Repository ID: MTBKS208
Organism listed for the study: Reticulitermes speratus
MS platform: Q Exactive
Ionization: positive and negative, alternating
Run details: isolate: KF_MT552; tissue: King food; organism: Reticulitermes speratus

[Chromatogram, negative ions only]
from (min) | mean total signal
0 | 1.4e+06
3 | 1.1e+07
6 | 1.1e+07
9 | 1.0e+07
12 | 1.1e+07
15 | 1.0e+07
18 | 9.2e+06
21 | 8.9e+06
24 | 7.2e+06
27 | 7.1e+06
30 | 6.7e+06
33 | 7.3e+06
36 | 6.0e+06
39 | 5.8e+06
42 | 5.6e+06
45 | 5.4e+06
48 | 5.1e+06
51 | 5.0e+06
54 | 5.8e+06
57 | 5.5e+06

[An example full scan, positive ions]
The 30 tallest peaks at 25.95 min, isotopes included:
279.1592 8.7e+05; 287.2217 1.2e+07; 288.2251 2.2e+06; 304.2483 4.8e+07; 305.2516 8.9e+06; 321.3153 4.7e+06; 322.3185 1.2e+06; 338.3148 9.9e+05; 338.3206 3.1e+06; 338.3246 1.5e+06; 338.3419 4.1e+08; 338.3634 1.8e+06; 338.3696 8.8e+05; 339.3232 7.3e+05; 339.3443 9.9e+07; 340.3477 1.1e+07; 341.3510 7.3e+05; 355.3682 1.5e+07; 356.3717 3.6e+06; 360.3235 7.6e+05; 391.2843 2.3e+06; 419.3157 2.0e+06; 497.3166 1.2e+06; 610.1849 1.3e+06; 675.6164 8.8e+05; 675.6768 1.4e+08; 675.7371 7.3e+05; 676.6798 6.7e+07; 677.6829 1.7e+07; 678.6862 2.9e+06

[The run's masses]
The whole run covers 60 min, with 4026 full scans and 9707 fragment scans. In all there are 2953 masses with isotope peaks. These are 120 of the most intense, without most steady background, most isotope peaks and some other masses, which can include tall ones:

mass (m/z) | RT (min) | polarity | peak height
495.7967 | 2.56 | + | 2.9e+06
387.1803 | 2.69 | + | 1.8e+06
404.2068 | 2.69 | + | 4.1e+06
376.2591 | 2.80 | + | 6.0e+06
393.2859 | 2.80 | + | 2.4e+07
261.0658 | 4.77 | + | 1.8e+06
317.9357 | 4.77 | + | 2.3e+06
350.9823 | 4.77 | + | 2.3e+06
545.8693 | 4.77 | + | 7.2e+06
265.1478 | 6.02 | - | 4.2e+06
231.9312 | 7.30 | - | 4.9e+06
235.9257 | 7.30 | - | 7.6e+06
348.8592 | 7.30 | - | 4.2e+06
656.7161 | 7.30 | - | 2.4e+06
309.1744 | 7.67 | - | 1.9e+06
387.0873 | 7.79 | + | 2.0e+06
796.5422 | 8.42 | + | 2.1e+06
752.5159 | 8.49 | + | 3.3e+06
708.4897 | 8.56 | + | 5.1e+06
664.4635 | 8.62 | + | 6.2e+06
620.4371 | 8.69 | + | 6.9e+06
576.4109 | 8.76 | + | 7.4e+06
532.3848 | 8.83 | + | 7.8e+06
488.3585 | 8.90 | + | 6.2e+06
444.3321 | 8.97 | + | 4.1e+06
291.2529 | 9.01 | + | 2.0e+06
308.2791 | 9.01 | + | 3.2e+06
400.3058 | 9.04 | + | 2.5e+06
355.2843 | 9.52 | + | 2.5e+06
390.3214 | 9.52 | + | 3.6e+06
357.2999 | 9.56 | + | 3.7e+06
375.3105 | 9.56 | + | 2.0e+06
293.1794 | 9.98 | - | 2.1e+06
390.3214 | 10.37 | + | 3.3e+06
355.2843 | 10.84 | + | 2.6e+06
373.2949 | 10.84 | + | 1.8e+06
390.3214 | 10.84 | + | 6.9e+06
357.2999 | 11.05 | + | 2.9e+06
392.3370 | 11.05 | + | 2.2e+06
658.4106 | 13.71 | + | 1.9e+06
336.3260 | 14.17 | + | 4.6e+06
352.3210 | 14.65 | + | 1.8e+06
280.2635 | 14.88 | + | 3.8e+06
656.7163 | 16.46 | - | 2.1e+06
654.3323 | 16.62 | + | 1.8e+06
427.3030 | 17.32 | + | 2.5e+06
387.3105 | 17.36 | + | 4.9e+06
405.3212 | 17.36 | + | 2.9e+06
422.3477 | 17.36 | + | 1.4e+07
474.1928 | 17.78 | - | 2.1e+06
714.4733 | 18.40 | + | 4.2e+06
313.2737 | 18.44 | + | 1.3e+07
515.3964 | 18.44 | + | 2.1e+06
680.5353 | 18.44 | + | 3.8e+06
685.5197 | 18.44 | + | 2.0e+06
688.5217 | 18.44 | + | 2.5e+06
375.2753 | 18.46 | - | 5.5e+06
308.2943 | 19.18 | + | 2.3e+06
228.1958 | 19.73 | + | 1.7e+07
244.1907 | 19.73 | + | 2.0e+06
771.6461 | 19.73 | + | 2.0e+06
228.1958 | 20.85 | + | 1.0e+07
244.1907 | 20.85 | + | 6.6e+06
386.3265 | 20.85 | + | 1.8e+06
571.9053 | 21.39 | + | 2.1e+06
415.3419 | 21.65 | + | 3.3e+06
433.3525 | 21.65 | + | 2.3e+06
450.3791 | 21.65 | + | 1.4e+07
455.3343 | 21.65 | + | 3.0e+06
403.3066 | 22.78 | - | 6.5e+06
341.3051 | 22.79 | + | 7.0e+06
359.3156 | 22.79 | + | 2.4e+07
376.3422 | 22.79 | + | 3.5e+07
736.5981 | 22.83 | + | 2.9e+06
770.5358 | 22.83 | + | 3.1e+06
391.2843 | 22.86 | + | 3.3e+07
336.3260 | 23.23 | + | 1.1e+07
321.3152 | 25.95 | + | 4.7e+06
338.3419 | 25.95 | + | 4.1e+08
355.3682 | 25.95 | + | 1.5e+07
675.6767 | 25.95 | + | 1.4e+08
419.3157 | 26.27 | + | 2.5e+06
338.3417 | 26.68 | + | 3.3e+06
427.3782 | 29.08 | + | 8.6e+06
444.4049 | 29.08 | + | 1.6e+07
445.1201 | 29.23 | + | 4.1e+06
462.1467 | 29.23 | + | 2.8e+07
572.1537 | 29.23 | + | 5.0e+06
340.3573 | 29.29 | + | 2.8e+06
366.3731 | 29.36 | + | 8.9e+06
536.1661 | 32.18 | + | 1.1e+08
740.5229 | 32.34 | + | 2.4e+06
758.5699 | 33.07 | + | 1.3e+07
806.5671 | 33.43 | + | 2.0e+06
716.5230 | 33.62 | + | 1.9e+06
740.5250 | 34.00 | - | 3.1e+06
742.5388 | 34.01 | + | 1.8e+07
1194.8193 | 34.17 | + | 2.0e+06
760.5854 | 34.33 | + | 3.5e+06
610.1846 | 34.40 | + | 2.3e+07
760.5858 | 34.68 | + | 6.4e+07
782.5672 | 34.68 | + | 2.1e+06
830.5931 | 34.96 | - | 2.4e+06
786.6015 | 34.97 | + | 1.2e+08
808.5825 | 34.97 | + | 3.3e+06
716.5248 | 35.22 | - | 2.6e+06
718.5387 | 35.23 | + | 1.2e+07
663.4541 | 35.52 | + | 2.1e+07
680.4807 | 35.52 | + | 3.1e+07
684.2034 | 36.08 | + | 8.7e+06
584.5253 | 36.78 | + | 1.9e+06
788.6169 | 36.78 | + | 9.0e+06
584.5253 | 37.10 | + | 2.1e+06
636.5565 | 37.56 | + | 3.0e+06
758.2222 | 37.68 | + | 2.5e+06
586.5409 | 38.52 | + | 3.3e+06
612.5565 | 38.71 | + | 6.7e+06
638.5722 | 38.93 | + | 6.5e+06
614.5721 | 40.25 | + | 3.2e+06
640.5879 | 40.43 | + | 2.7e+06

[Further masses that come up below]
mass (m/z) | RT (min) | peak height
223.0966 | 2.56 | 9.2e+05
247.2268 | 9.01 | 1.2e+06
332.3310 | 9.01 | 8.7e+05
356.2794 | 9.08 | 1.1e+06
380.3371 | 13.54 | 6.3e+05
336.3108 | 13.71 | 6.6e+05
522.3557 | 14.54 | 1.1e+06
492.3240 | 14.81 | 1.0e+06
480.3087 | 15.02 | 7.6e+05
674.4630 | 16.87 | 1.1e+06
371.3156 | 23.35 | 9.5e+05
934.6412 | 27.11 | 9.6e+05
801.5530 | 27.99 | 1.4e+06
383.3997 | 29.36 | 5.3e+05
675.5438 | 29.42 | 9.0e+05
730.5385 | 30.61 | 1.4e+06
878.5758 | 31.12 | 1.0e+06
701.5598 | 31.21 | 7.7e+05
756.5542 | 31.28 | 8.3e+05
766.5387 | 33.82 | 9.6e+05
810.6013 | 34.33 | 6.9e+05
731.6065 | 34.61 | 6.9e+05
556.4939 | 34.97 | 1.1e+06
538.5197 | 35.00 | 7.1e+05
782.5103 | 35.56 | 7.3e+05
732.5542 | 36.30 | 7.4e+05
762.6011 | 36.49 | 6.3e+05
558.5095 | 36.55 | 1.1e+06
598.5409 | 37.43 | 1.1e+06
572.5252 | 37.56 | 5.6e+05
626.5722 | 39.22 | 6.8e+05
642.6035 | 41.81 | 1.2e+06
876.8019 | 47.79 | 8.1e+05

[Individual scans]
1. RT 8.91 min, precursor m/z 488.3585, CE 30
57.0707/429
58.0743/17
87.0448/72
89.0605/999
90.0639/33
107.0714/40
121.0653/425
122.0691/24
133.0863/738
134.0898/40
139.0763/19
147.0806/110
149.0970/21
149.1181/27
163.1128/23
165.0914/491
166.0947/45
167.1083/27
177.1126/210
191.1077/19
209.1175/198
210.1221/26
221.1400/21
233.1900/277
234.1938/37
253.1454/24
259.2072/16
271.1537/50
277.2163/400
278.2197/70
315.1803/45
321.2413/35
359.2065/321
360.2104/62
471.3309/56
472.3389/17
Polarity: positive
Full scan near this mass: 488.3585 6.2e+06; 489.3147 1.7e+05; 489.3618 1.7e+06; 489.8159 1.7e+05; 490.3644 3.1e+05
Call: [M+NH4]+ of C26H46O7, probably CC(C)(C)CC(C)(C)c1ccc(OCCOCCOCCOCCOCCOCCO)cc1. Class: Benzene and substituted derivatives.
Ranked candidates for C26H46O7 [M+NH4]+: CC(C)(C)CC(C)(C)c1ccc(OCCOCCOCCOCCOCCOCCO)cc1: 0.78; something else: 0.22
Peak assignments: 57.0707 = C4H9+ (piece *C(C)(C)C); 87.0448 = C4H7O2+; 121.0653 = C8H9O+; 147.0806 = C10H11O+; 165.0914 = C10H13O2+; 209.1175 = C12H17O3+; 233.1900 = C16H25O+ (piece *CCOc1ccc(C(C)(C)CC(C)(C)C)cc1); 315.1803 = C16H27O6+; 359.2065 = C18H31O7+ (piece *c1ccc(OCCOCCOCCOCCOCCOCCO)cc1)

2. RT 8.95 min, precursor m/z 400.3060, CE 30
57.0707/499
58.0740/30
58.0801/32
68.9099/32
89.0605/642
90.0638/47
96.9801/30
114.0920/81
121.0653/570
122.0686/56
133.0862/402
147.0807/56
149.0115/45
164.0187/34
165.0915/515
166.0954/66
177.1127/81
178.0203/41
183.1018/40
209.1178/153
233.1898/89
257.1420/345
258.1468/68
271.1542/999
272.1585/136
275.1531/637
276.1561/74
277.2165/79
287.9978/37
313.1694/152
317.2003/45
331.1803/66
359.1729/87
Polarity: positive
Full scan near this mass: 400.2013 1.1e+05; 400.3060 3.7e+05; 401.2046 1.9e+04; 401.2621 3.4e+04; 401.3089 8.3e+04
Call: [M+NH4]+ of C22H38O5, probably Triton X-45(n=4), CC(C)(C)CC(C)(C)c1ccc(OCCOCCOCCOCCO)cc1. Class: Benzene and substituted derivatives.
Ranked candidates for C22H38O5 [M+NH4]+: Triton X-45(n=4), CC(C)(C)CC(C)(C)c1ccc(OCCOCCOCCOCCO)cc1: 0.76; something else: 0.24
Peak assignments: 57.0707 = C4H9+ (piece *C(C)(C)C); 121.0653 = C8H9O+; 147.0807 = C10H11O+; 165.0915 = C10H13O2+; 183.1018 = C10H15O3+; 209.1178 = C12H17O3+; 271.1542 = C14H23O5+ (piece *c1ccc(OCCOCCOCCOCCO)cc1)

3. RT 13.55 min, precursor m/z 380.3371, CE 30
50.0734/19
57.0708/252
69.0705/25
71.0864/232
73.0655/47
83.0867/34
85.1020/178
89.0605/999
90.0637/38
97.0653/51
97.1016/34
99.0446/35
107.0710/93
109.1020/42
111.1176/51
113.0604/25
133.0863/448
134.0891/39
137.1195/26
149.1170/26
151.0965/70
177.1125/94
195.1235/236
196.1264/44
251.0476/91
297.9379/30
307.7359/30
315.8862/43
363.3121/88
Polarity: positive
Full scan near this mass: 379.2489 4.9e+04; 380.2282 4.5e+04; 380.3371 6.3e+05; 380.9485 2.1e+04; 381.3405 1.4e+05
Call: [M+NH4]+ of C20H42O5; probably 3,6,9,12-Tetraoxatetracosan-1-ol, CCCCCCCCCCCCOCCOCCOCCOCCO or a near isomer. Class: Organooxygen compounds.
Peak assignments: 57.0708 = C4H9+; 71.0864 = C5H11+; 73.0655 = C4H9O+; 85.1020 = C6H13+; 97.0653 = C6H9O+; 107.0710 = C4H11O3+; 109.1020 = C8H13+; 111.1176 = C8H15+; 151.0965 = C6H15O4+; 195.1235 = C8H19O5+; 363.3121 = C20H43O5+ (loss of NH3)

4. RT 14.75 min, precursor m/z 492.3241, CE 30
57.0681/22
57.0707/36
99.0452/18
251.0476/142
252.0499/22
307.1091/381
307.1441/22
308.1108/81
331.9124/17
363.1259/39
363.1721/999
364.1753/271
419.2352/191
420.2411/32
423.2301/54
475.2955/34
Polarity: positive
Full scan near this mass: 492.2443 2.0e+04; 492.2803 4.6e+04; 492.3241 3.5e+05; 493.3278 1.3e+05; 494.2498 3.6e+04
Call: Tentatively bis(2,4-ditert-butylphenyl) hydrogen phosphate, CC(C)(C)c1ccc(OP(=O)(O)Oc2ccc(C(C)(C)C)cc2C(C)(C)C)c(C(C)(C)C)c1 (C28H43O4P, [M+NH4]+). Class: Organic phosphoric acids and derivatives.
Ranked candidates for C28H43O4P [M+NH4]+: bis(2,4-ditert-butylphenyl) hydrogen phosphate, CC(C)(C)c1ccc(OP(=O)(O)Oc2ccc(C(C)(C)C)cc2C(C)(C)C)c(C(C)(C)C)c1: 0.63; bis(2,6-ditert-butylphenyl) hydrogen phosphate, CC(C)(C)c1cccc(C(C)(C)C)c1OP(=O)(O)Oc1c(C(C)(C)C)cccc1C(C)(C)C: 0.04; bis(3,5-ditert-butylphenyl) hydrogen phosphate, CC(C)(C)c1cc(OP(=O)(O)Oc2cc(C(C)(C)C)cc(C(C)(C)C)c2)cc(C(C)(C)C)c1: 0.03; something else: 0.30
Peak assignments: 251.0476 = C12H12O4P+; 363.1721 = C20H28O4P+; 419.2352 = C24H36O4P+ (loss of C4H11N)

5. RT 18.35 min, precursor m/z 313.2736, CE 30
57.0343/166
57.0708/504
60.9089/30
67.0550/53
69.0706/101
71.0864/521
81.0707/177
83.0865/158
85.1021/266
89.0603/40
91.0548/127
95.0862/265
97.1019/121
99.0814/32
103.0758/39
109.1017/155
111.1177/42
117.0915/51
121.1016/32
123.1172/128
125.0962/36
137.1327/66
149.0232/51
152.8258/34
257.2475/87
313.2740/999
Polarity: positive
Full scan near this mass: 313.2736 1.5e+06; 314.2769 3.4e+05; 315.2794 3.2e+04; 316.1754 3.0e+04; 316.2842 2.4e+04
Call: Tentatively the lipid MG 16:0 (C19H38O4, [M+H-H2O]+).
Peak assignments: 57.0343 = C3H5O+; 57.0708 = C4H9+; 67.0550 = C5H7+; 69.0706 = C5H9+; 71.0864 = C5H11+; 81.0707 = C6H9+; 83.0865 = C6H11+; 85.1021 = C6H13+; 91.0548 = C7H7+; 95.0862 = C7H11+; 97.1019 = C7H13+; 99.0814 = C6H11O+; 103.0758 = C5H11O2+; 109.1017 = C8H13+; 111.1177 = C8H15+; 117.0915 = C6H13O2+; 121.1016 = C9H13+; 123.1172 = C9H15+; 125.0962 = C8H13O+; 137.1327 = C10H17+; 257.2475 = C16H33O2+ (loss of C3H4O); 313.2740 = C19H37O3+ precursor

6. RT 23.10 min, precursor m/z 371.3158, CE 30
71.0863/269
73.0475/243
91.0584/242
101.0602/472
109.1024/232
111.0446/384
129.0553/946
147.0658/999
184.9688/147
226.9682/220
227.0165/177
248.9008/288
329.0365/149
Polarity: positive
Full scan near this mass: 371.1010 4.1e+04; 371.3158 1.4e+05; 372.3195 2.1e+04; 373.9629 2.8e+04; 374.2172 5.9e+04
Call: [M+H]+ of C22H42O4: Di(2-ethylhexyl) adipate, CCCCC(CC)COC(=O)CCCCC(=O)OCC(CC)CCCC, or an isomer much like it. Class: Fatty Acyls.
Ranked candidates for C22H42O4 [M+H]+: Di(2-ethylhexyl) adipate, CCCCC(CC)COC(=O)CCCCC(=O)OCC(CC)CCCC: 0.42; something else: 0.58
Peak assignments: 71.0863 = C5H11+; 101.0602 = C5H9O2+; 109.1024 = C8H13+; 111.0446 = C6H7O2+; 129.0553 = C6H9O3+; 147.0658 = C6H11O4+

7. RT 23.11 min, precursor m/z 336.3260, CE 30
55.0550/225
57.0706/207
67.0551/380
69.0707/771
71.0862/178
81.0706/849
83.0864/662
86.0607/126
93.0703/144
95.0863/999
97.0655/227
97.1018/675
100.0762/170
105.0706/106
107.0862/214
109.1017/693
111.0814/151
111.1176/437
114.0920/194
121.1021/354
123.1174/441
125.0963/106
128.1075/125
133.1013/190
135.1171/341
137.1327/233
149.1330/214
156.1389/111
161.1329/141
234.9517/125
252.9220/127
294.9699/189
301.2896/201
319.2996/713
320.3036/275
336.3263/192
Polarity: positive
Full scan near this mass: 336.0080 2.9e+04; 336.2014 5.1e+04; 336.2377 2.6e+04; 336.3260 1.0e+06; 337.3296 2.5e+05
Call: Tentatively the lipid FA 22:2 amide (C22H41NO, [M+H]+).
Peak assignments: 55.0550 = C4H7+; 57.0706 = C4H9+; 67.0551 = C5H7+; 69.0707 = C5H9+; 71.0862 = C5H11+; 81.0706 = C6H9+; 83.0864 = C6H11+; 86.0607 = C4H8NO+; 93.0703 = C7H9+; 95.0863 = C7H11+; 97.0655 = C6H9O+; 97.1018 = C7H13+; 100.0762 = C5H10NO+; 105.0706 = C8H9+; 107.0862 = C8H11+; 109.1017 = C8H13+; 111.0814 = C7H11O+; 111.1176 = C8H15+; 114.0920 = C6H12NO+; 121.1021 = C9H13+; 123.1174 = C9H15+; 125.0963 = C8H13O+; 128.1075 = C7H14NO+; 133.1013 = C10H13+; 135.1171 = C10H15+; 137.1327 = C10H17+; 149.1330 = C11H17+; 156.1389 = C9H18NO+; 161.1329 = C12H17+; 301.2896 = C22H37+ (loss of H2O + NH3); 319.2996 = C22H39O+ (loss of NH3); 336.3263 = C22H42NO+ precursor

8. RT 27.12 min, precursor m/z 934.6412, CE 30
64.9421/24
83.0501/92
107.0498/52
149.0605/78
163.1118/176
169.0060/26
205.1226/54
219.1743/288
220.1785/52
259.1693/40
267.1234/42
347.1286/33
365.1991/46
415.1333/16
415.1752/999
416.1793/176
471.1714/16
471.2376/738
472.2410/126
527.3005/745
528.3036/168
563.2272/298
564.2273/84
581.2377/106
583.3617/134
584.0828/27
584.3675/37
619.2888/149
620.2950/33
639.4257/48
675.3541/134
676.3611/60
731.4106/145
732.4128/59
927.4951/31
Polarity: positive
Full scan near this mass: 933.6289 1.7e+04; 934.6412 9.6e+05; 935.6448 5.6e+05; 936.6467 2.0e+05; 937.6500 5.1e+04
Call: [M+NH4]+ of C56H84O10, probably CC(C)(C)c1cc(CCC(=O)OCC(CO)(COC(=O)CCc2cc(C(C)(C)C)c(O)c(C(C)(C)C)c2)COC(=O)CCc2cc(C(C)(C)C)c(O)c(C(C)(C)C)c2)cc(C(C)(C)C)c1O.
Ranked candidates for C56H84O10 [M+NH4]+: CC(C)(C)c1cc(CCC(=O)OCC(CO)(COC(=O)CCc2cc(C(C)(C)C)c(O)c(C(C)(C)C)c2)COC(=O)CCc2cc(C(C)(C)C)c(O)c(C(C)(C)C)c2)cc(C(C)(C)C)c1O: 0.74; something else: 0.26
Peak assignments: 83.0501 = C5H7O+; 107.0498 = C7H7O+ hydroxybenzyl; 149.0605 = C9H9O2+; 163.1118 = C11H15O+; 205.1226 = C13H17O2+; 219.1743 = C15H23O+ (piece *Cc1cc(C(C)(C)C)c(O)c(C(C)(C)C)c1); 259.1693 = C17H23O2+; 267.1234 = C14H19O5+; 415.1752 = C23H27O7+; 527.3005 = C31H43O7+; 639.4257 = C39H59O7+

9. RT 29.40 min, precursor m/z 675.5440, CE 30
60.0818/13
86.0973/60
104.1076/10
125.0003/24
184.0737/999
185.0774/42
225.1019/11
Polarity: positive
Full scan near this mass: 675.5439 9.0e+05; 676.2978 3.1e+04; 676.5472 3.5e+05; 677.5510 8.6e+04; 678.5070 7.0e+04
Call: Level 3: SM 32:1;O2 | C37H75N2O6P | [M+H]+.
Peak assignments: 86.0973 = C5H12N+; 184.0737 = C5H15NO4P+

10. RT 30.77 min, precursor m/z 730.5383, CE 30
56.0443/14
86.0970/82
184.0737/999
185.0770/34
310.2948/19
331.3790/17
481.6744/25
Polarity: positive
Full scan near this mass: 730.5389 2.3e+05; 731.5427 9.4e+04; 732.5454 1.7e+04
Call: PC 32:2, C40H76NO8P, [M+H]+; phosphatidylcholine by its class-specific fragments.
Peak assignments: 86.0970 = C5H12N+; 184.0737 = C5H15NO4P+

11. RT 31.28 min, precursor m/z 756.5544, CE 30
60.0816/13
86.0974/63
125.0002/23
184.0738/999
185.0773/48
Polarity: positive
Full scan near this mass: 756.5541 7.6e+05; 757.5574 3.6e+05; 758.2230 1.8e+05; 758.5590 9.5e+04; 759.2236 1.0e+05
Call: Fragments are those of a phosphatidylcholine. Mass fits PC 34:3, C42H78NO8P, as [M+H]+.
Peak assignments: 86.0974 = C5H12N+; 184.0738 = C5H15NO4P+

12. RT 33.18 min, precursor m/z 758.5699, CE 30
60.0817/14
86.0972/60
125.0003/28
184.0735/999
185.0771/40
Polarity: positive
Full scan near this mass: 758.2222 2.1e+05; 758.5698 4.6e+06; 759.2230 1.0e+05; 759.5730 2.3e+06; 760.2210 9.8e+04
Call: PC 34:2, C42H80NO8P, [M+H]+; phosphatidylcholine by its class-specific fragments. Sum composition; the individual chains are not resolved.
Peak assignments: 86.0972 = C5H12N+; 184.0735 = C5H15NO4P+

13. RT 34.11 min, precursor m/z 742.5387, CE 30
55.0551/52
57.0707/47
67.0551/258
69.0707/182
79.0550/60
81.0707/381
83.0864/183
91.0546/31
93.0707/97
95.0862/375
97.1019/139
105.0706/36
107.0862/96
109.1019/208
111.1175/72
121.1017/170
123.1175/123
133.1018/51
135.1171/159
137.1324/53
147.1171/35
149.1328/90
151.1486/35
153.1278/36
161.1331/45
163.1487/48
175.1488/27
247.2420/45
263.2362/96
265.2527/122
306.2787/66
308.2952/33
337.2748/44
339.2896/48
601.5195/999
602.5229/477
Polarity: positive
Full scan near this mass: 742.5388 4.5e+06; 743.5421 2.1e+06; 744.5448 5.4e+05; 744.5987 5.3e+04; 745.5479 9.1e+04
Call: Fragments are those of a phosphatidylethanolamine. Mass fits PE 36:3, C41H76NO8P, as [M+H]+.
Peak assignments: 55.0551 = C4H7+; 57.0707 = C4H9+; 67.0551 = C5H7+; 69.0707 = C5H9+; 79.0550 = C6H7+; 81.0707 = C6H9+; 83.0864 = C6H11+; 93.0707 = C7H9+; 95.0862 = C7H11+; 97.1019 = C7H13+; 107.0862 = C8H11+; 109.1019 = C8H13+; 111.1175 = C8H15+; 121.1017 = C9H13+; 123.1175 = C9H15+; 133.1018 = C10H13+; 135.1171 = C10H15+; 137.1324 = C10H17+; 149.1328 = C11H17+; 161.1331 = C12H17+; 163.1487 = C12H19+; 247.2420 = C18H31+; 265.2527 = C18H33O+; 337.2748 = C21H37O3+; 339.2896 = C21H39O3+; 601.5195 = C39H69O4+

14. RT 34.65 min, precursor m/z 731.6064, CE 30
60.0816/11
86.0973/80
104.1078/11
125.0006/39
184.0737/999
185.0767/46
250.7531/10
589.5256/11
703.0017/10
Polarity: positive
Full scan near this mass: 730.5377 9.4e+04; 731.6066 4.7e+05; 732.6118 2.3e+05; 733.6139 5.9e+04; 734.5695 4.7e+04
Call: SM 36:1;O2, C41H83N2O6P, [M+H]+; sphingomyelin by its class-specific fragments.
Peak assignments: 86.0973 = C5H12N+; 184.0737 = C5H15NO4P+

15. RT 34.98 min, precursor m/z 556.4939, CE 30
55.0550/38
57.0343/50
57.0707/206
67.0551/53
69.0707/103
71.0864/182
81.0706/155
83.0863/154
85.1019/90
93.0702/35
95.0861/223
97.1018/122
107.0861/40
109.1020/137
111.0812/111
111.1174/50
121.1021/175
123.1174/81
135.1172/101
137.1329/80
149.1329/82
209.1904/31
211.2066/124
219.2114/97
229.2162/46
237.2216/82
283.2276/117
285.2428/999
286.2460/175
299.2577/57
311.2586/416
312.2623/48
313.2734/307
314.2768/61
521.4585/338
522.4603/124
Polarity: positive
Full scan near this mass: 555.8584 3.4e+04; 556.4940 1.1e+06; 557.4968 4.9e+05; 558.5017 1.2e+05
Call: Lipid: DG 14:0_16:1 (C33H62O5, [M+NH4]+). Double-bond positions are not determined.
Peak assignments: 57.0343 = C3H5O+; 57.0707 = C4H9+; 67.0551 = C5H7+; 69.0707 = C5H9+; 71.0864 = C5H11+; 81.0706 = C6H9+; 83.0863 = C6H11+; 85.1019 = C6H13+; 95.0861 = C7H11+; 97.1018 = C7H13+; 107.0861 = C8H11+; 109.1020 = C8H13+; 111.0812 = C7H11O+; 111.1174 = C8H15+; 121.1021 = C9H13+; 123.1174 = C9H15+; 135.1172 = C10H15+; 137.1329 = C10H17+; 149.1329 = C11H17+; 211.2066 = C14H27O+; 219.2114 = C16H27+; 229.2162 = C14H29O2+; 237.2216 = C16H29O+; 283.2276 = C17H31O3+; 285.2428 = C17H33O3+; 311.2586 = C19H35O3+; 521.4585 = C33H61O4+ (loss of H2O + NH3)

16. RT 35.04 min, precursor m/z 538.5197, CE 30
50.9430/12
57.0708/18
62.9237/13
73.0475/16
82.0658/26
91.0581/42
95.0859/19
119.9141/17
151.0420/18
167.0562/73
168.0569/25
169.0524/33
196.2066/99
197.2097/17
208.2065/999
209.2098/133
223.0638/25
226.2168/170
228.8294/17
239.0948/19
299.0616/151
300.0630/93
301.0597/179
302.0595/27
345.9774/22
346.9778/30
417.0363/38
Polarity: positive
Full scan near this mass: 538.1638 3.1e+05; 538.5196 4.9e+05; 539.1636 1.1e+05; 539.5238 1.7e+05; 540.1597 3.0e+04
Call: Tentatively the lipid Cer 34:1;O2 (C34H67NO3, [M+H]+).
Peak assignments: 196.2066 = C13H26N+; 208.2065 = C14H26N+; 226.2168 = C14H28NO+

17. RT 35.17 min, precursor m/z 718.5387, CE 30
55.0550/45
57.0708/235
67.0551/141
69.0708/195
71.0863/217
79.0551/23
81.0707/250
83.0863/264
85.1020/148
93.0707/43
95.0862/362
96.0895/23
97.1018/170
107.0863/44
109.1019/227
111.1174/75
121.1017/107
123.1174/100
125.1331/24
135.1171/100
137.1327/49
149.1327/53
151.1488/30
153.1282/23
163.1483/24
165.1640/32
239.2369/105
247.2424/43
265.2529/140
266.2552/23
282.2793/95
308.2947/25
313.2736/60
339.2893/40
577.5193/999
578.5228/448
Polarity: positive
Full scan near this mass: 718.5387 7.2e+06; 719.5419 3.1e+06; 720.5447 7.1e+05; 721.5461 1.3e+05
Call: Lipid: PE 34:1 (C39H76NO8P, [M+H]+).
Peak assignments: 55.0550 = C4H7+; 57.0708 = C4H9+; 67.0551 = C5H7+; 69.0708 = C5H9+; 71.0863 = C5H11+; 81.0707 = C6H9+; 83.0863 = C6H11+; 85.1020 = C6H13+; 93.0707 = C7H9+; 95.0862 = C7H11+; 97.1018 = C7H13+; 107.0863 = C8H11+; 109.1019 = C8H13+; 111.1174 = C8H15+; 121.1017 = C9H13+; 123.1174 = C9H15+; 135.1171 = C10H15+; 137.1327 = C10H17+; 149.1327 = C11H17+; 239.2369 = C16H31O+; 247.2424 = C18H31+; 265.2529 = C18H33O+; 282.2793 = C18H36NO+; 577.5193 = C37H69O4+

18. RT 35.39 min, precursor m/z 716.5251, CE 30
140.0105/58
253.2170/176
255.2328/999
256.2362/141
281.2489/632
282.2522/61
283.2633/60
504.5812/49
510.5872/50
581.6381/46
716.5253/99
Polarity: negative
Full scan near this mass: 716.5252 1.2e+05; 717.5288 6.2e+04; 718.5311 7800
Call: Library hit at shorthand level: PE 16:0_18:1 | C39H76NO8P | [M-H]-. Belongs to phosphatidylethanolamine.
Peak assignments: 253.2170 = C16H29O2-; 255.2328 = C16H31O2-; 281.2489 = C18H33O2-; 716.5253 = C39H75NO8P- precursor

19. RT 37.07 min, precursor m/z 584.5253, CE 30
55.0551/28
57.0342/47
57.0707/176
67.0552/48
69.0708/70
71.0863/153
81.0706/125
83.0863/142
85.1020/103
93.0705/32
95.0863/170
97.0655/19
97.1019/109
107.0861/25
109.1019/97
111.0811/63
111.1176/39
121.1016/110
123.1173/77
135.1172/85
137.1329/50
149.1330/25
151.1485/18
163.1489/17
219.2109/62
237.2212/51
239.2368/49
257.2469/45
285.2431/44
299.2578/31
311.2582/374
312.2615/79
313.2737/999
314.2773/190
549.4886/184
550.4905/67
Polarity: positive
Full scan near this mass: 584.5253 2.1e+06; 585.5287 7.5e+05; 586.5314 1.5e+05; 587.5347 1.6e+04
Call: The fragments point to diacylglycerol: DG 16:0_16:1, C35H66O5, [M+NH4]+.
Peak assignments: 57.0342 = C3H5O+; 57.0707 = C4H9+; 67.0552 = C5H7+; 69.0708 = C5H9+; 71.0863 = C5H11+; 81.0706 = C6H9+; 83.0863 = C6H11+; 85.1020 = C6H13+; 95.0863 = C7H11+; 97.1019 = C7H13+; 109.1019 = C8H13+; 111.0811 = C7H11O+; 121.1016 = C9H13+; 123.1173 = C9H15+; 135.1172 = C10H15+; 137.1329 = C10H17+; 219.2109 = C16H27+; 237.2212 = C16H29O+; 239.2368 = C16H31O+; 285.2431 = C17H33O3+; 311.2582 = C19H35O3+; 313.2737 = C19H37O3+; 549.4886 = C35H65O4+ (loss of H2O + NH3)

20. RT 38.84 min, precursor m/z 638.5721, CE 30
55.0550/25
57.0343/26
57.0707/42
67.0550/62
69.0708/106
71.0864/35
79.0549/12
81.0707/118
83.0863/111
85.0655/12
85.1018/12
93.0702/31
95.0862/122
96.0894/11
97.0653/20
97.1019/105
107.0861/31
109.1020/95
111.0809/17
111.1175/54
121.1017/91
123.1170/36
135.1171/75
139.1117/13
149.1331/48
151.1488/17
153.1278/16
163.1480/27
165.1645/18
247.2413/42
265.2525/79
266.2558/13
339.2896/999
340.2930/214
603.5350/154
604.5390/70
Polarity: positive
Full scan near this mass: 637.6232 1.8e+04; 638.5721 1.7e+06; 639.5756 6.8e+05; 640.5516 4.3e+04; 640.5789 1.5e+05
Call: diacylglycerol; DG 18:1_18:1; C39H72O5; [M+NH4]+.
Peak assignments: 57.0707 = C4H9+; 67.0550 = C5H7+; 69.0708 = C5H9+; 81.0707 = C6H9+; 83.0863 = C6H11+; 95.0862 = C7H11+; 97.1019 = C7H13+; 109.1020 = C8H13+; 111.1175 = C8H15+; 121.1017 = C9H13+; 135.1171 = C10H15+; 149.1331 = C11H17+; 265.2525 = C18H33O+; 339.2896 = C21H39O3+; 603.5350 = C39H71O4+ (loss of H2O + NH3)

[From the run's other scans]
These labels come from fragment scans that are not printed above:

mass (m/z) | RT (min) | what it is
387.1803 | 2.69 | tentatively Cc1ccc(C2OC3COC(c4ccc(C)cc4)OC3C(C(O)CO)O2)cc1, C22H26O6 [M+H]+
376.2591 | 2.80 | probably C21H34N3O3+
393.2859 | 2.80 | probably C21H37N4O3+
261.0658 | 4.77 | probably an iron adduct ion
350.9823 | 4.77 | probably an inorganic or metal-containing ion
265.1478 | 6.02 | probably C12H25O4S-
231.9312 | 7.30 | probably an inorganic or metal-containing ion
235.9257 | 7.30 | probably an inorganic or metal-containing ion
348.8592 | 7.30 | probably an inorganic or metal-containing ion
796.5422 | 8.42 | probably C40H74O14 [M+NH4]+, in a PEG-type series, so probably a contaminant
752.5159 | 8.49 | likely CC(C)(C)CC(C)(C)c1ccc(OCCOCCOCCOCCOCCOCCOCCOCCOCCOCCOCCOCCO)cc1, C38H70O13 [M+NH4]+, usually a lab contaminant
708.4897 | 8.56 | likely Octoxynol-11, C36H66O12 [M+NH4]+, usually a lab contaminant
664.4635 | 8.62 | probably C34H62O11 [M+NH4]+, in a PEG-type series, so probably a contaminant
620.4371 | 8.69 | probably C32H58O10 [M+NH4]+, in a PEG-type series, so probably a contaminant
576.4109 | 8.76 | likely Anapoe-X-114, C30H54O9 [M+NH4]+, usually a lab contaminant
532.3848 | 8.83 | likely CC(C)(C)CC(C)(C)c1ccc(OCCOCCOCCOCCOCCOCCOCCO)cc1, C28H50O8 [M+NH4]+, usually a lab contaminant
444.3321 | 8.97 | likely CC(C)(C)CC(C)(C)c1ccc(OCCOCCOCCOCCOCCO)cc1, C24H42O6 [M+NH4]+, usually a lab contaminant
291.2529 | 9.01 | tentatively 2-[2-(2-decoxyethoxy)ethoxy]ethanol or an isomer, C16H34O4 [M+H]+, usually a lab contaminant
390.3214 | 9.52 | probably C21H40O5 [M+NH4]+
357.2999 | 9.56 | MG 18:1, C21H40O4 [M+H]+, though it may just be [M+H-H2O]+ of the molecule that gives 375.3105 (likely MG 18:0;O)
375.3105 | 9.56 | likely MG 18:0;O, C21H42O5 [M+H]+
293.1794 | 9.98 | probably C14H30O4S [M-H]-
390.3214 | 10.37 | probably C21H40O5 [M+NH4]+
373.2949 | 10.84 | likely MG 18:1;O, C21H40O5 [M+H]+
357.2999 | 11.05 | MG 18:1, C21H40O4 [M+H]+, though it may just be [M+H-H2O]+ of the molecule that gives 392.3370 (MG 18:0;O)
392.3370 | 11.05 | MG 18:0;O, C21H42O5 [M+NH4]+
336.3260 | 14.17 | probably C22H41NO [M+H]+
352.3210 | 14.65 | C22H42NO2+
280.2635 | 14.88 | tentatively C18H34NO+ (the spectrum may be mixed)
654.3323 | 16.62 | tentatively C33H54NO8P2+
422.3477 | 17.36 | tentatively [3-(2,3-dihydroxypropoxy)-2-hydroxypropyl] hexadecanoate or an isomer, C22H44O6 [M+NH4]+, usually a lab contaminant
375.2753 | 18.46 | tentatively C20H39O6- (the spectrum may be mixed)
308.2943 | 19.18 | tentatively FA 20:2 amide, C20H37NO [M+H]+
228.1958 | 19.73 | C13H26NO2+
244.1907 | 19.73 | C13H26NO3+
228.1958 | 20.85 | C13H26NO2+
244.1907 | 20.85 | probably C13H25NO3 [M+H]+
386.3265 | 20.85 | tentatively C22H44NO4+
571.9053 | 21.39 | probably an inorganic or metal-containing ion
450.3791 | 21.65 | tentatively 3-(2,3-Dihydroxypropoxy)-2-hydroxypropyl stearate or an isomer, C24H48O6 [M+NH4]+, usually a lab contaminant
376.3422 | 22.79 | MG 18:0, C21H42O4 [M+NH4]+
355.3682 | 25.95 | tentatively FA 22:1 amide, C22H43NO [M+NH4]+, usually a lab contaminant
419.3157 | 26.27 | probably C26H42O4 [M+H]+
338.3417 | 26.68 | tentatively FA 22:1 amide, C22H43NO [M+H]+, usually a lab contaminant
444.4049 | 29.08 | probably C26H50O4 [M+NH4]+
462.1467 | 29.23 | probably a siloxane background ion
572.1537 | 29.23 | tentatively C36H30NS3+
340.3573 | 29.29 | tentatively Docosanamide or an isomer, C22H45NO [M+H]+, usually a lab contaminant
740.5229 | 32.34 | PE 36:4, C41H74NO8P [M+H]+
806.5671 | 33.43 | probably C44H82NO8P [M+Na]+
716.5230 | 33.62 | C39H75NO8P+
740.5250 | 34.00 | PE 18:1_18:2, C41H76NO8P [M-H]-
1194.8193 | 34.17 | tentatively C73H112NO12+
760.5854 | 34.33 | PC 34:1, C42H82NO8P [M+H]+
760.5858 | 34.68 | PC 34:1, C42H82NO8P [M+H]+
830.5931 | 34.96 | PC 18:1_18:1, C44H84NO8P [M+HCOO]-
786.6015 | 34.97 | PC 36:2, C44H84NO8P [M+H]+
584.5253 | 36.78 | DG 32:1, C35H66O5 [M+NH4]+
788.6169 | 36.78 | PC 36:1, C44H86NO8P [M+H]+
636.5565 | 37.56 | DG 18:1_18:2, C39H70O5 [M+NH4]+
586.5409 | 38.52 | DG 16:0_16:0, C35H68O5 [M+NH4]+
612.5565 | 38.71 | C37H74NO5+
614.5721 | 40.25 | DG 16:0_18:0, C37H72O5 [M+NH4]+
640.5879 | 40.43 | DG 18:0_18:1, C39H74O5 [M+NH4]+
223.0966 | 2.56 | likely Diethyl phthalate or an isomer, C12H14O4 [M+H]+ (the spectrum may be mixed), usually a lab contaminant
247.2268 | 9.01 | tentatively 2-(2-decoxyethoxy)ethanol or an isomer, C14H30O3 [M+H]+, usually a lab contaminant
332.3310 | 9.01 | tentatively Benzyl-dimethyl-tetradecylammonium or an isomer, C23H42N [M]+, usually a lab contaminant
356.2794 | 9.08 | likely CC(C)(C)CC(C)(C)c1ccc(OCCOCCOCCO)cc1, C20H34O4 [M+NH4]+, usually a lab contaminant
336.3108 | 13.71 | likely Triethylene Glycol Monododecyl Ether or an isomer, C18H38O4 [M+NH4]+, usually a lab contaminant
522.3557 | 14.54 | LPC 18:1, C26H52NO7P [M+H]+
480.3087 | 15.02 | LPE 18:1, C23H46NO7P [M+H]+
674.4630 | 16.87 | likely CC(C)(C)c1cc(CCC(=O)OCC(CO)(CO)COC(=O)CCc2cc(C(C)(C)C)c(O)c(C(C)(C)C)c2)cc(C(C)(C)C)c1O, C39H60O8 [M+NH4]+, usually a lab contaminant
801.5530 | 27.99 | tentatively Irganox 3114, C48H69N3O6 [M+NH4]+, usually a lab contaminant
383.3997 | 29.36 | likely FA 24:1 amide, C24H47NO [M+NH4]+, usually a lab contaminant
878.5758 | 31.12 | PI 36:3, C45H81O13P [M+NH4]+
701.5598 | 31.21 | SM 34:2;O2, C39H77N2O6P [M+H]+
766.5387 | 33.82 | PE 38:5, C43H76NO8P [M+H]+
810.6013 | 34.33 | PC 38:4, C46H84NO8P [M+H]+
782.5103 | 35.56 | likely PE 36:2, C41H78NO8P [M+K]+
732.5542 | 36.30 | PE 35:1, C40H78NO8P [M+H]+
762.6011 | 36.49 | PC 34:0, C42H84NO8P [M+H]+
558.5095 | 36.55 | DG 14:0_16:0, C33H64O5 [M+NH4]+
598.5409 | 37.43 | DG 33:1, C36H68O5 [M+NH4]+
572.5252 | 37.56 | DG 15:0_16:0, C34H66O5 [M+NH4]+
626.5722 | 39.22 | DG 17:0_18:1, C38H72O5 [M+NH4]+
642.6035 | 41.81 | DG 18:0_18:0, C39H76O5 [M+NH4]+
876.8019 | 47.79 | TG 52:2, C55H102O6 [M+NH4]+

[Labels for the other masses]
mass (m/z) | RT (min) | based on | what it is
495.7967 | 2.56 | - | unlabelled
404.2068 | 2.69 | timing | probably [M+NH4]+ of the molecule that gives 387.1803 (C22H26O6)
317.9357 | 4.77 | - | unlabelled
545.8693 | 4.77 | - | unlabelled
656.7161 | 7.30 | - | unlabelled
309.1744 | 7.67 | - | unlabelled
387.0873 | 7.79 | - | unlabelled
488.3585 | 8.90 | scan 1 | likely CC(C)(C)CC(C)(C)c1ccc(OCCOCCOCCOCCOCCOCCO)cc1, C26H46O7 [M+NH4]+, usually a lab contaminant
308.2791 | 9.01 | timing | probably [M+NH4]+ of the molecule that gives 291.2529 (tentatively 2-[2-(2-decoxyethoxy)ethoxy]ethanol or an isomer), usually a lab contaminant
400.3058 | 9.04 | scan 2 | likely Triton X-45(n=4), C22H38O5 [M+NH4]+, usually a lab contaminant
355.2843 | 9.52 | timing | probably [M+H-H2O]+ of the molecule that gives 390.3214 (C21H40O5)
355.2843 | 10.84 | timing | probably [M+H-H2O]+ of the molecule that gives 373.2949 (likely MG 18:1;O)
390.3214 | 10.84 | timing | probably [M+NH4]+ of the molecule that gives 373.2949 (likely MG 18:1;O)
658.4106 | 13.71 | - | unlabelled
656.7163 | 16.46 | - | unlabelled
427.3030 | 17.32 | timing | probably [M+Na]+ of the molecule that gives 422.3477 (C22H44O6), usually a lab contaminant
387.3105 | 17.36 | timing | probably [M+H-H2O]+ of the molecule that gives 422.3477 (C22H44O6), usually a lab contaminant
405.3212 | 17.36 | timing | probably [M+H]+ of the molecule that gives 422.3477 (C22H44O6), usually a lab contaminant
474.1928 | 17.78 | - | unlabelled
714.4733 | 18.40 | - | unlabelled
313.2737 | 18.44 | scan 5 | tentatively MG 16:0, C19H38O4 [M+H-H2O]+
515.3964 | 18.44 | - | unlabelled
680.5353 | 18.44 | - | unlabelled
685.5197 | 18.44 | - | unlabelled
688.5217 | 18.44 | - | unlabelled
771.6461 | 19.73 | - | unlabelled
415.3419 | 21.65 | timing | probably [M+H-H2O]+ of the molecule that gives 450.3791 (C24H48O6), usually a lab contaminant
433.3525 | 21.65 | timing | probably [M+H]+ of the molecule that gives 450.3791 (C24H48O6), usually a lab contaminant
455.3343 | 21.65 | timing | probably [M+Na]+ of the molecule that gives 450.3791 (C24H48O6), usually a lab contaminant
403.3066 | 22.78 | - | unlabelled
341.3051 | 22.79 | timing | probably [M+H-H2O]+ of the molecule that gives 376.3422 (MG 18:0)
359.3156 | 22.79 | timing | probably [M+H]+ of the molecule that gives 376.3422 (MG 18:0)
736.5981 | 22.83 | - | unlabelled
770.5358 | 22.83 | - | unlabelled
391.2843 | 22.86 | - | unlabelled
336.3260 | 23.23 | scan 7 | tentatively FA 22:2 amide, C22H41NO [M+H]+, usually a lab contaminant
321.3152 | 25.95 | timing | probably [M+H-NH3]+ of the molecule that gives 355.3682 (tentatively FA 22:1 amide), usually a lab contaminant
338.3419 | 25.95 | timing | probably [M+H]+ of the molecule that gives 355.3682 (tentatively FA 22:1 amide), usually a lab contaminant
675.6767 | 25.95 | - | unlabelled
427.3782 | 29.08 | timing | probably [M+H]+ of the molecule that gives 444.4049 (C26H50O4)
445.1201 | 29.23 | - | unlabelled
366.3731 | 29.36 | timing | probably [M+H]+ of the molecule that gives 383.3997 (likely FA 24:1 amide), usually a lab contaminant
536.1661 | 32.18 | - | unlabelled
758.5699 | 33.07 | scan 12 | PC 34:2, C42H80NO8P [M+H]+
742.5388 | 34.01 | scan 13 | PE 36:3, C41H76NO8P [M+H]+
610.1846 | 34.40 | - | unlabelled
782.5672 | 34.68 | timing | probably [M+Na]+ of the molecule that gives 760.5858 (PC 34:1)
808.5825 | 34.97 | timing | probably [M+Na]+ of the molecule that gives 786.6015 (PC 36:2)
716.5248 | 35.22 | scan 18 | putatively PE 16:0_18:1, C39H76NO8P [M-H]-
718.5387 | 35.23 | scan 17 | PE 34:1, C39H76NO8P [M+H]+
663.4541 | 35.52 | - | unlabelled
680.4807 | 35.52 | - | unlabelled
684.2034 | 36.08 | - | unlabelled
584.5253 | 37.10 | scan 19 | DG 16:0_16:1, C35H66O5 [M+NH4]+
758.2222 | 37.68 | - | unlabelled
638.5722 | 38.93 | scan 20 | DG 18:1_18:1, C39H72O5 [M+NH4]+
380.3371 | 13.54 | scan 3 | likely 3,6,9,12-Tetraoxatetracosan-1-ol or an isomer, C20H42O5 [M+NH4]+, usually a lab contaminant
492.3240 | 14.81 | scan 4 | tentatively bis(2,4-ditert-butylphenyl) hydrogen phosphate, C28H43O4P [M+NH4]+, usually a lab contaminant
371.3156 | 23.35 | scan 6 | Di(2-ethylhexyl) adipate or an isomer, C22H42O4 [M+H]+, usually a lab contaminant
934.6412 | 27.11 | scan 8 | likely CC(C)(C)c1cc(CCC(=O)OCC(CO)(COC(=O)CCc2cc(C(C)(C)C)c(O)c(C(C)(C)C)c2)COC(=O)CCc2cc(C(C)(C)C)c(O)c(C(C)(C)C)c2)cc(C(C)(C)C)c1O, C56H84O10 [M+NH4]+, usually a lab contaminant
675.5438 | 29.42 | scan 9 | SM 32:1;O2, C37H75N2O6P [M+H]+
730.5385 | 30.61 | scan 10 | PC 32:2, C40H76NO8P [M+H]+
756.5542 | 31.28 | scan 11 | PC 34:3, C42H78NO8P [M+H]+
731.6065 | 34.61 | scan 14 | SM 36:1;O2, C41H83N2O6P [M+H]+
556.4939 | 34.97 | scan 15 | DG 14:0_16:1, C33H62O5 [M+NH4]+
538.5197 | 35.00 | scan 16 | tentatively Cer 34:1;O2, C34H67NO3 [M+H]+

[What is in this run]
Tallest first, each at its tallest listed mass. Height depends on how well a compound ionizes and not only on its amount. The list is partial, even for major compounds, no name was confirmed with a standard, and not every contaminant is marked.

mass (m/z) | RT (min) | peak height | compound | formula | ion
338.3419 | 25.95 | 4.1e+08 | tentatively FA 22:1 amide, usually a lab contaminant | C22H43NO | probably [M+H]+
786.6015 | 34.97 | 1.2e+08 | PC 36:2 | C44H84NO8P | [M+H]+
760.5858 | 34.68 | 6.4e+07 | PC 34:1 | C42H82NO8P | [M+H]+
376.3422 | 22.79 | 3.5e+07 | MG 18:0 | C21H42O4 | [M+NH4]+
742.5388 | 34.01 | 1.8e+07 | PE 36:3 | C41H76NO8P | [M+H]+
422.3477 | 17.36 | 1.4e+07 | tentatively [3-(2,3-dihydroxypropoxy)-2-hydroxypropyl] hexadecanoate or an isomer, usually a lab contaminant | C22H44O6 | [M+NH4]+
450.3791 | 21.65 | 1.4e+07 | tentatively 3-(2,3-Dihydroxypropoxy)-2-hydroxypropyl stearate or an isomer, usually a lab contaminant | C24H48O6 | [M+NH4]+
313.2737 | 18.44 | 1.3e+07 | tentatively MG 16:0 | C19H38O4 | [M+H-H2O]+
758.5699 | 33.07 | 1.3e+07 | PC 34:2 | C42H80NO8P | [M+H]+
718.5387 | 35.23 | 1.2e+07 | PE 34:1 | C39H76NO8P | [M+H]+
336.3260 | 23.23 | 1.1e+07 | tentatively FA 22:2 amide, usually a lab contaminant | C22H41NO | [M+H]+
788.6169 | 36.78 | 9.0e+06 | PC 36:1 | C44H86NO8P | [M+H]+
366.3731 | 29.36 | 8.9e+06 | likely FA 24:1 amide, usually a lab contaminant | C24H47NO | probably [M+H]+
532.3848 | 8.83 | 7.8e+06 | likely CC(C)(C)CC(C)(C)c1ccc(OCCOCCOCCOCCOCCOCCOCCO)cc1, usually a lab contaminant | C28H50O8 | [M+NH4]+
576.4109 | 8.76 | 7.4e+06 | likely Anapoe-X-114, usually a lab contaminant | C30H54O9 | [M+NH4]+
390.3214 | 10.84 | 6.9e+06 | likely MG 18:1;O | C21H40O5 | probably [M+NH4]+
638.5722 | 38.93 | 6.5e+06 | DG 18:1_18:1 | C39H72O5 | [M+NH4]+
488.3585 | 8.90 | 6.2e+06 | likely CC(C)(C)CC(C)(C)c1ccc(OCCOCCOCCOCCOCCOCCO)cc1, usually a lab contaminant | C26H46O7 | [M+NH4]+
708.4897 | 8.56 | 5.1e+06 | likely Octoxynol-11, usually a lab contaminant | C36H66O12 | [M+NH4]+
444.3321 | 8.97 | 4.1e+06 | likely CC(C)(C)CC(C)(C)c1ccc(OCCOCCOCCOCCOCCO)cc1, usually a lab contaminant | C24H42O6 | [M+NH4]+
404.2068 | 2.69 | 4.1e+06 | tentatively Cc1ccc(C2OC3COC(c4ccc(C)cc4)OC3C(C(O)CO)O2)cc1 | C22H26O6 | probably [M+NH4]+
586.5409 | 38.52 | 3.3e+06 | DG 16:0_16:0 | C35H68O5 | [M+NH4]+
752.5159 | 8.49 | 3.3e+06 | likely CC(C)(C)CC(C)(C)c1ccc(OCCOCCOCCOCCOCCOCCOCCOCCOCCOCCOCCOCCO)cc1, usually a lab contaminant | C38H70O13 | [M+NH4]+
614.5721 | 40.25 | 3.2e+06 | DG 16:0_18:0 | C37H72O5 | [M+NH4]+
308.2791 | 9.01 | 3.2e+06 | tentatively 2-[2-(2-decoxyethoxy)ethoxy]ethanol or an isomer, usually a lab contaminant | C16H34O4 | probably [M+NH4]+
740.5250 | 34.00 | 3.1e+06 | PE 18:1_18:2 | C41H76NO8P | [M-H]-
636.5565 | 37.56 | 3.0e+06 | DG 18:1_18:2 | C39H70O5 | [M+NH4]+
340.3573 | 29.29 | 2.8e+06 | tentatively Docosanamide or an isomer, usually a lab contaminant | C22H45NO | [M+H]+
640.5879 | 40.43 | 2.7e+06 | DG 18:0_18:1 | C39H74O5 | [M+NH4]+
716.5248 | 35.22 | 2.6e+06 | putatively PE 16:0_18:1 | C39H76NO8P | [M-H]-
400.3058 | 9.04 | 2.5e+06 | likely Triton X-45(n=4), usually a lab contaminant | C22H38O5 | [M+NH4]+
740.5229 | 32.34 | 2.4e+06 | PE 36:4 | C41H74NO8P | [M+H]+
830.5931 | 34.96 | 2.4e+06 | PC 18:1_18:1 | C44H84NO8P | [M+HCOO]-
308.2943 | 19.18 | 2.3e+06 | tentatively FA 20:2 amide | C20H37NO | [M+H]+
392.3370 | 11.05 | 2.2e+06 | MG 18:0;O | C21H42O5 | [M+NH4]+
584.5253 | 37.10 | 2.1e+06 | DG 16:0_16:1 | C35H66O5 | [M+NH4]+
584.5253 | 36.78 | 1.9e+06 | DG 32:1 | C35H66O5 | [M+NH4]+
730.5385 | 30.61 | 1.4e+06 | PC 32:2 | C40H76NO8P | [M+H]+
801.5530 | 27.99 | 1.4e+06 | tentatively Irganox 3114, usually a lab contaminant | C48H69N3O6 | [M+NH4]+
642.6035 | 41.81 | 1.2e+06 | DG 18:0_18:0 | C39H76O5 | [M+NH4]+
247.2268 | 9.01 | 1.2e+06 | tentatively 2-(2-decoxyethoxy)ethanol or an isomer, usually a lab contaminant | C14H30O3 | [M+H]+
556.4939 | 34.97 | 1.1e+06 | DG 14:0_16:1 | C33H62O5 | [M+NH4]+
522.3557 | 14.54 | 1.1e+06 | LPC 18:1 | C26H52NO7P | [M+H]+
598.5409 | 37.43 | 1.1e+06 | DG 33:1 | C36H68O5 | [M+NH4]+
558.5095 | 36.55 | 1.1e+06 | DG 14:0_16:0 | C33H64O5 | [M+NH4]+
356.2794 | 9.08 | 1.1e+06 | likely CC(C)(C)CC(C)(C)c1ccc(OCCOCCOCCO)cc1, usually a lab contaminant | C20H34O4 | [M+NH4]+
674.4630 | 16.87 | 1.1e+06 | likely CC(C)(C)c1cc(CCC(=O)OCC(CO)(CO)COC(=O)CCc2cc(C(C)(C)C)c(O)c(C(C)(C)C)c2)cc(C(C)(C)C)c1O, usually a lab contaminant | C39H60O8 | [M+NH4]+
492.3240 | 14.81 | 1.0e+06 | tentatively bis(2,4-ditert-butylphenyl) hydrogen phosphate, usually a lab contaminant | C28H43O4P | [M+NH4]+
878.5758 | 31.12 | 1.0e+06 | PI 36:3 | C45H81O13P | [M+NH4]+
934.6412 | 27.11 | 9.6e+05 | likely CC(C)(C)c1cc(CCC(=O)OCC(CO)(COC(=O)CCc2cc(C(C)(C)C)c(O)c(C(C)(C)C)c2)COC(=O)CCc2cc(C(C)(C)C)c(O)c(C(C)(C)C)c2)cc(C(C)(C)C)c1O, usually a lab contaminant | C56H84O10 | [M+NH4]+
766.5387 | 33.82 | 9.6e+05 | PE 38:5 | C43H76NO8P | [M+H]+
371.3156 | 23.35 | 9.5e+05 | Di(2-ethylhexyl) adipate or an isomer, usually a lab contaminant | C22H42O4 | [M+H]+
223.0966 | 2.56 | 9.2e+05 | likely Diethyl phthalate or an isomer (the spectrum may be mixed), usually a lab contaminant | C12H14O4 | [M+H]+
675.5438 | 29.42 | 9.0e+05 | SM 32:1;O2 | C37H75N2O6P | [M+H]+
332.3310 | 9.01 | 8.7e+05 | tentatively Benzyl-dimethyl-tetradecylammonium or an isomer, usually a lab contaminant | C23H42N | [M]+
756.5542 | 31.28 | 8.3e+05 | PC 34:3 | C42H78NO8P | [M+H]+
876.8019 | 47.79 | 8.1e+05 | TG 52:2 | C55H102O6 | [M+NH4]+
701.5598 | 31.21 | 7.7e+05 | SM 34:2;O2 | C39H77N2O6P | [M+H]+
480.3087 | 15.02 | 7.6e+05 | LPE 18:1 | C23H46NO7P | [M+H]+
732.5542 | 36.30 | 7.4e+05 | PE 35:1 | C40H78NO8P | [M+H]+
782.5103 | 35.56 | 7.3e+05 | likely PE 36:2 | C41H78NO8P | [M+K]+
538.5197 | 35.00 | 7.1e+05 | tentatively Cer 34:1;O2 | C34H67NO3 | [M+H]+
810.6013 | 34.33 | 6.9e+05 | PC 38:4 | C46H84NO8P | [M+H]+
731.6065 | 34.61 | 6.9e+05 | SM 36:1;O2 | C41H83N2O6P | [M+H]+
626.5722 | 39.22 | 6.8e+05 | DG 17:0_18:1 | C38H72O5 | [M+NH4]+
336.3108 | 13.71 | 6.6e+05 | likely Triethylene Glycol Monododecyl Ether or an isomer, usually a lab contaminant | C18H38O4 | [M+NH4]+
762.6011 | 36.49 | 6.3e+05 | PC 34:0 | C42H84NO8P | [M+H]+
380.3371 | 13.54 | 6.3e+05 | likely 3,6,9,12-Tetraoxatetracosan-1-ol or an isomer, usually a lab contaminant | C20H42O5 | [M+NH4]+
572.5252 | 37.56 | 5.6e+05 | DG 15:0_16:0 | C34H66O5 | [M+NH4]+